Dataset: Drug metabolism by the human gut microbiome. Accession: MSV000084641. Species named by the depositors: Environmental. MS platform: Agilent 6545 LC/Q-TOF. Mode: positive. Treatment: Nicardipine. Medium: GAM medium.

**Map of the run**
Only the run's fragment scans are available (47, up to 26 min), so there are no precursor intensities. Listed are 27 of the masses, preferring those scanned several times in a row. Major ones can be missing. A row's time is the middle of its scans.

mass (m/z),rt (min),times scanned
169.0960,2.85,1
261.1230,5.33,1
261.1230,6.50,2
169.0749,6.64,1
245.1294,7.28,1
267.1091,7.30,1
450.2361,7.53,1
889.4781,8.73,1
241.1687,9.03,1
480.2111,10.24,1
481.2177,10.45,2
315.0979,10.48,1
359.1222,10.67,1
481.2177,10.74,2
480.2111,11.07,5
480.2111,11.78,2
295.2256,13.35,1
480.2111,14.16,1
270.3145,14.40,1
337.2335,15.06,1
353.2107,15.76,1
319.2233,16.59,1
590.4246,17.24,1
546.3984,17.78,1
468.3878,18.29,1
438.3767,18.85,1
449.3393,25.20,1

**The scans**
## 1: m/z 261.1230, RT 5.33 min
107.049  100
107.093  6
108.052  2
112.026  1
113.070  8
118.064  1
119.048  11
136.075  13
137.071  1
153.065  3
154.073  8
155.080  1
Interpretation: C14H16N2O3, [M+H]+: cyclo(tyrosyl-prolyl) or an isomer (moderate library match). O=C1NC(Cc2ccc(O)cc2)C(=O)N2CCCC12.
Peaks:
155.080 = C7H11N2O2+
153.065 = C7H9N2O2+
137.071 = C7H9N2O+
136.075 = C8H10NO+
119.048 = C8H7O+
118.064 = C8H8N+
113.070 = C5H9N2O+
107.049 = C7H7O+

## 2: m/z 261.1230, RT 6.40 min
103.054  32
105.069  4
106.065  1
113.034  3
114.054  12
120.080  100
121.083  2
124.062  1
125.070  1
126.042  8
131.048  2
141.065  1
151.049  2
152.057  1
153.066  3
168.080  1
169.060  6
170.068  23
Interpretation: Level 3: C14H16N2O3 | [M+H]+ | cyclo(Phe-4-Hyp) or isomer | O=C1NC(Cc2ccccc2)C(=O)N2CC(O)CC12.
Peaks:
169.060 = C7H9N2O3+ (C7H8 lost)
168.080 = C12H10N+ (C2H7NO3 lost)
153.066 = C7H9N2O2+
151.049 = C7H7N2O2+
131.048 = C9H7O+
125.070 = C6H9N2O+
120.080 = C8H10N+
114.054 = C5H8NO2+
113.034 = C4H5N2O2+
105.069 = C8H9+
103.054 = C8H7+

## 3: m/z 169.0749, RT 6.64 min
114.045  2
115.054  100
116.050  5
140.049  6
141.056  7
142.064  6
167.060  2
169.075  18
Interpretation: Neutral formula C11H8N2 ([M+H]+); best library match Norharman, SMILES c1ccc2c(c1)[nH]c1cnccc12. Stereochemistry is not determined.
Peaks:
169.075 = C11H9N2+ precursor
142.064 = C10H8N+ (HCN lost)
140.049 = C10H6N+ (CH3N lost)
116.050 = C8H6N+ (C3H3N lost)
115.054 = C9H7+ (C2H2N2 lost)

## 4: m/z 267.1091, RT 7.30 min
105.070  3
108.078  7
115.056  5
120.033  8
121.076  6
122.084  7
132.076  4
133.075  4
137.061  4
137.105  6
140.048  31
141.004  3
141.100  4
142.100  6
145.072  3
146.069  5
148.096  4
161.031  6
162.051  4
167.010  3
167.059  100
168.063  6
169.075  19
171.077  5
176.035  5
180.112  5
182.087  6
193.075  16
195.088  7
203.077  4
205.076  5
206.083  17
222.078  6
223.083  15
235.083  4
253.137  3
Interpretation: Likely cyclo(L-Phe-D-Pro), O=C1NC(Cc2ccccc2)C(=O)N2CCCC12 or a close isomer (C14H16N2O2, [M+Na]+). Another ion of the same compound would help confirm this. (p = 0.74).
Peaks:
223.083 = C12H12N2NaO+ (C2H4O lost)
195.088 = C11H12N2Na+ (C3H4O2 lost)
193.075 = C13H9N2+
169.075 = C11H9N2+ (C3H7NaO2 lost)
167.059 = C11H7N2+
162.051 = C7H9NNaO2+
161.031 = C6H6N2NaO2+
140.048 = C10H6N+
121.076 = C7H9N2+
108.078 = C5H11NNa+

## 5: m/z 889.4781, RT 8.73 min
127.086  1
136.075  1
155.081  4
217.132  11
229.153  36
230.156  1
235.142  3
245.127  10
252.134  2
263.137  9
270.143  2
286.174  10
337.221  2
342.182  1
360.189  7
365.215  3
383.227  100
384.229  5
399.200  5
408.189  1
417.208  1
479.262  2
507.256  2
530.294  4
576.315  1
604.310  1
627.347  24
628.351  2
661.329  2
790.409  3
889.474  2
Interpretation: [M+H]+ of C46H64N8O10; a weak lead is CCC(C)C(NC(=O)C1CCCN1C(=O)CNC(=O)C1CCCN1C(=O)C(Cc1ccccc1)NC(=O)C1CCCN1C(=O)C(Cc1ccc(O)cc1)NC(=O)C(N)C(C)C)C(=O)O or something close to it. (p = 0.51). Class: Carboxylic acids and derivatives.
Possible structures for C46H64N8O10 [M+H]+ (probability):
CCC(C)C(NC(=O)C1CCCN1C(=O)CNC(=O)C1CCCN1C(=O)C(Cc1ccccc1)NC(=O)C1CCCN1C(=O)C(Cc1ccc(O)cc1)NC(=O)C(N)C(C)C)C(=O)O (0.38)
none of these (0.62)
Peaks:
889.474 = C46H65N8O10+ precursor
263.137 = C14H19N2O3+
245.127 = C14H17N2O2+
229.153 = C11H21N2O3+
217.132 = C13H17N2O+
155.081 = C7H11N2O2+

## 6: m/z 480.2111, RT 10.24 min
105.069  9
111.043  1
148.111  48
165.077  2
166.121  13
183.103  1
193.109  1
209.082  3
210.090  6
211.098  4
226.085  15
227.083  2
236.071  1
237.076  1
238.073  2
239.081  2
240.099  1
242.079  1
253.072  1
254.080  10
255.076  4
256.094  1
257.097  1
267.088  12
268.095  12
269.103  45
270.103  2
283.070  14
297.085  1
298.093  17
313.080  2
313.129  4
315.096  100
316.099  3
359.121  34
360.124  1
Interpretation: [M+H]+ of Nicardipine (C26H29N3O6); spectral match. COC(=O)C1=C(C)NC(C)=C(C(=O)OCCN(C)Cc2ccccc2)C1c1cccc([N+](=O)[O-])c1 The isomer COC(=O)C1=C(C)N=C(C)C(C(=O)OCCN(C)Cc2ccccc2)C1c1cccc([N+](=O)[O-])c1 fits about as well.
Peaks:
359.121 = C18H19N2O6+
315.096 = C16H15N2O5+
313.080 = C16H13N2O5+
283.070 = C15H11N2O4+
268.095 = C16H14NO3+
256.094 = C15H14NO3+
255.076 = C14H11N2O3+
254.080 = C15H12NO3+
240.099 = C15H14NO2+
237.076 = C12H13O5+
236.071 = C15H10NO2+
227.083 = C18H11+
226.085 = C14H12NO2+
210.090 = C14H12NO+
166.121 = C10H16NO+
148.111 = C10H14N+
105.069 = C8H9+

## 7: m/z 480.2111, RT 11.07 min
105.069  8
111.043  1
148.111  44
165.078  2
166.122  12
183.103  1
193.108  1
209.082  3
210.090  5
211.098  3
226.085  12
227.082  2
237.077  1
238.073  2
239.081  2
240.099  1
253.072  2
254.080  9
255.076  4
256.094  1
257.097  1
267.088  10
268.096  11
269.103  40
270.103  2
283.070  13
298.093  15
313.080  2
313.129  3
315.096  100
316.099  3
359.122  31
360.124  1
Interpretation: Neutral formula C26H29N3O6 ([M+H]+); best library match Nicardipine, SMILES CN(CCOC(=O)C1=C(C)NC(C)=C(C(=O)OC)C1c1cccc([N+](=O)[O-])c1)Cc1ccccc1. The isomer COC(=O)C1=C(C)N=C(C)C(C(=O)OCCN(C)Cc2ccccc2)C1c1cccc([N+](=O)[O-])c1 fits about as well.
Peaks:
359.122 = C18H19N2O6+
315.096 = C16H15N2O5+
313.080 = C16H13N2O5+
283.070 = C15H11N2O4+
268.096 = C16H14NO3+
256.094 = C15H14NO3+
255.076 = C14H11N2O3+
254.080 = C15H12NO3+
240.099 = C15H14NO2+
227.082 = C13H11N2O2+
226.085 = C14H12NO2+
210.090 = C14H12NO+
166.122 = C10H16NO+
148.111 = C10H14N+
105.069 = C8H9+

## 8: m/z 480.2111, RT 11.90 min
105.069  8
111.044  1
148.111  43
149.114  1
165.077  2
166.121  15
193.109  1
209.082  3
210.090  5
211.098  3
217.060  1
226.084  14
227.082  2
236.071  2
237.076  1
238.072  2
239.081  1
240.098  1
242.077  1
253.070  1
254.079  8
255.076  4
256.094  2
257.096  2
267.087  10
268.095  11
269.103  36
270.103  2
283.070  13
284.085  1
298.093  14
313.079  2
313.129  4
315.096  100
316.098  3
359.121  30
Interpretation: [M+H]+ of Nicardipine (C26H29N3O6); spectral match. COC(=O)C1=C(C)NC(C)=C(C(=O)OCCN(C)Cc2ccccc2)C1c1cccc([N+](=O)[O-])c1 Ambiguous: COC(=O)C1=C(C)N=C(C)C(C(=O)OCCN(C)Cc2ccccc2)C1c1cccc([N+](=O)[O-])c1 fits too.
Peaks:
359.121 = C18H19N2O6+
315.096 = C16H15N2O5+
313.079 = C16H13N2O5+
283.070 = C15H11N2O4+
268.095 = C16H14NO3+
267.087 = C13H15O6+
256.094 = C15H14NO3+
255.076 = C14H11N2O3+
254.079 = C15H12NO3+
253.070 = C12H13O6+
240.098 = C10H14N3O4+
237.076 = C12H13O5+
236.071 = C15H10NO2+
226.084 = C14H12NO2+
210.090 = C14H12NO+
166.121 = C10H16NO+
148.111 = C10H14N+
105.069 = C8H9+

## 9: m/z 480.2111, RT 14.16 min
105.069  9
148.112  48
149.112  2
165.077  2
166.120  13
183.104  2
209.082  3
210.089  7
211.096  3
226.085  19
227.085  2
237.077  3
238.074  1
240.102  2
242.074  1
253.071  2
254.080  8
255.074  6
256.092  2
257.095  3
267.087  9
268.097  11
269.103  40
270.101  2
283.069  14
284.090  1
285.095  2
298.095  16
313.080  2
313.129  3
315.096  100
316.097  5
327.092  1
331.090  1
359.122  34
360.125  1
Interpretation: Nicardipine, COC(=O)C1=C(C)NC(C)=C(C(=O)OCCN(C)Cc2ccccc2)C1c1cccc([N+](=O)[O-])c1 or a close isomer (C26H29N3O6, [M+H]+). (p = 1.00).
Possible structures for C26H29N3O6 [M+H]+ (probability):
Nicardipine, COC(=O)C1=C(C)NC(C)=C(C(=O)OCCN(C)Cc2ccccc2)C1c1cccc([N+](=O)[O-])c1 (0.50)
none of these (0.50)
Peaks:
359.122 = C18H19N2O6+
315.096 = C16H15N2O5+
283.069 = C15H11N2O4+
268.097 = C16H14NO3+
267.087 = C13H15O6+
255.074 = C14H11N2O3+
254.080 = C15H12NO3+
226.085 = C14H12NO2+
210.089 = C14H12NO+
166.120 = C10H16NO+
148.112 = C10H14N+
105.069 = C8H9+

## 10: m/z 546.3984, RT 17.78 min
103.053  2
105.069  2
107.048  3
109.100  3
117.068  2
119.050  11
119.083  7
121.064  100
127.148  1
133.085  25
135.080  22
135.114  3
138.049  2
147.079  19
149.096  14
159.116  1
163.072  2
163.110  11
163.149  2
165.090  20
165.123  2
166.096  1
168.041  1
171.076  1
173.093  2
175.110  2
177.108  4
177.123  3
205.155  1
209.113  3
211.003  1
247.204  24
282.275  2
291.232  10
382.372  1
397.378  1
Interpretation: [M+NH4]+ of C29H52O8; best candidate, uncertain: CCCCCCCCCc1ccc(OCCOCCOCCOCCOCCOCCOCCO)cc1. (p = 0.53).
Possible structures for C29H52O8 [M+NH4]+ (probability):
CCCCCCCCCc1ccc(OCCOCCOCCOCCOCCOCCOCCO)cc1 (0.53)
CCCCCCCCCc1ccccc1OCCOCCOCCOCCOCCOCCOCCO (0.05)
none of these (0.42)
Peaks:
291.232 = C19H31O2+
247.204 = C17H27O+
165.090 = C10H13O2+
163.110 = C11H15O+
149.096 = C10H13O+
147.079 = C10H11O+
135.080 = C9H11O+
121.064 = C8H9O+
119.050 = C8H7O+

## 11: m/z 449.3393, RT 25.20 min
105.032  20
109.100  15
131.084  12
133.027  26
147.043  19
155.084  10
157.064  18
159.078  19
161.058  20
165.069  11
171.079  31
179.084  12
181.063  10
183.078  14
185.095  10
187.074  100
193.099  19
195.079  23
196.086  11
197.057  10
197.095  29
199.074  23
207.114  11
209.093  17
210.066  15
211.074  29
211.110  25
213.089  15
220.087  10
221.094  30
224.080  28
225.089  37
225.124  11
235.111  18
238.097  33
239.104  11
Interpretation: Ion C31H45O2+, likely [M+H]+ of C31H44O2; structure open. (p = 0.76).
Possible structures (probability):
Phytonadione epoxide, (E,2S,3R)-, CC(=CCC12OC1(C)C(=O)c1ccccc1C2=O)CCCC(C)CCCC(C)CCCC(C)C as [M+H-H2O]+ (0.09)
CC(C=CCC(C)CCCC(C)CCCC(C)C)=CC=C1C(=O)c2ccccc2C(=O)C1C as [M+H]+ (in silico) (0.06)
C#CC(C)(CCCC(C)CCCC(C)CCCC(C)C)C1=C(C)C(=O)c2ccccc2C1=O as [M+H]+ (0.03)
none of these (0.82)
Peaks:
239.104 = C16H15O2+
235.111 = C17H15O+
225.124 = C16H17O+
225.089 = C15H13O2+
221.094 = C16H13O+
213.089 = C14H13O2+
211.110 = C15H15O+
211.074 = C14H11O2+
209.093 = C15H13O+
207.114 = C16H15+
199.074 = C13H11O2+
197.095 = C14H13O+
197.057 = C13H9O2+
195.079 = C14H11O+
193.099 = C15H13+
187.074 = C12H11O2+
185.095 = C13H13O+
183.078 = C13H11O+
181.063 = C13H9O+
179.084 = C14H11+
171.079 = C12H11O+
165.069 = C13H9+
161.058 = C10H9O2+
159.078 = C11H11O+
157.064 = C11H9O+
155.084 = C12H11+
147.043 = C9H7O2+
133.027 = C8H5O2+
131.084 = C10H11+
109.100 = C8H13+
105.032 = C7H5O+

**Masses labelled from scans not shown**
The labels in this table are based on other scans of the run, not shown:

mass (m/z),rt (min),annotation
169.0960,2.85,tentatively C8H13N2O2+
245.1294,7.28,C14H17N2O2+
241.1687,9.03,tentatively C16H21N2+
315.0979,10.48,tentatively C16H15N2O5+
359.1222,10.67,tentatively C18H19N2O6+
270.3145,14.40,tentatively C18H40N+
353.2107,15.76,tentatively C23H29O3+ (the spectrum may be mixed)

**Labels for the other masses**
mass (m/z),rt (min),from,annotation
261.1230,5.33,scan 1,"tentatively cyclo(tyrosyl-prolyl) or an isomer, C14H16N2O3 [M+H]+"
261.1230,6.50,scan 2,"tentatively cyclo(Phe-4-Hyp) or an isomer, C14H16N2O3 [M+H]+"
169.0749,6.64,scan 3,"putatively Norharman, C11H8N2 [M+H]+"
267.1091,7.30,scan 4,"likely cyclo(L-Phe-D-Pro) or an isomer, C14H16N2O2 [M+Na]+"
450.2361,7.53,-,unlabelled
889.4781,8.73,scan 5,"tentatively CCC(C)C(NC(=O)C1CCCN1C(=O)CNC(=O)C1CCCN1C(=O)C(Cc1ccccc1)NC(=O)C1CCCN1C(=O)C(Cc1ccc(O)cc1)NC(=O)C(N)C(C)C)C(=O)O or an isomer, C46H64N8O10 [M+H]+"
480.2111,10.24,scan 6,"putatively Nicardipine or an isomer, C26H29N3O6 [M+H]+"
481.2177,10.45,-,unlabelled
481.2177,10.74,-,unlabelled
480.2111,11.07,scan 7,"putatively Nicardipine or an isomer, C26H29N3O6 [M+H]+"
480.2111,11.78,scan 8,"putatively Nicardipine or an isomer, C26H29N3O6 [M+H]+"
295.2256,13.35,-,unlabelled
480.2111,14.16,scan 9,"Nicardipine or an isomer, C26H29N3O6 [M+H]+"
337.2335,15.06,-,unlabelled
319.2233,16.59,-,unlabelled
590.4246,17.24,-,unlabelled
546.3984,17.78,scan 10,"tentatively CCCCCCCCCc1ccc(OCCOCCOCCOCCOCCOCCOCCO)cc1, C29H52O8 [M+NH4]+, usually a lab contaminant"
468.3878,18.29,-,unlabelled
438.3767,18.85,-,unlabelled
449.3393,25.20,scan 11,probably C31H44O2 [M+H]+

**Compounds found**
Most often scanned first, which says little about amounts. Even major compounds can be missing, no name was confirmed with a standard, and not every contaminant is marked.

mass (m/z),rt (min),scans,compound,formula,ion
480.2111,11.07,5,putatively Nicardipine or an isomer,C26H29N3O6,[M+H]+
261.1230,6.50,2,tentatively cyclo(Phe-4-Hyp) or an isomer,C14H16N2O3,[M+H]+
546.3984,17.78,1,"tentatively CCCCCCCCCc1ccc(OCCOCCOCCOCCOCCOCCOCCO)cc1, usually a lab contaminant",C29H52O8,[M+NH4]+
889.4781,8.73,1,tentatively CCC(C)C(NC(=O)C1CCCN1C(=O)CNC(=O)C1CCCN1C(=O)C(Cc1ccccc1)NC(=O)C1CCCN1C(=O)C(Cc1ccc(O)cc1)NC(=O)C(N)C(C)C)C(=O)O or an isomer,C46H64N8O10,[M+H]+
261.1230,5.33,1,tentatively cyclo(tyrosyl-prolyl) or an isomer,C14H16N2O3,[M+H]+
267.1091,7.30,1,likely cyclo(L-Phe-D-Pro) or an isomer,C14H16N2O2,[M+Na]+
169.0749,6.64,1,putatively Norharman,C11H8N2,[M+H]+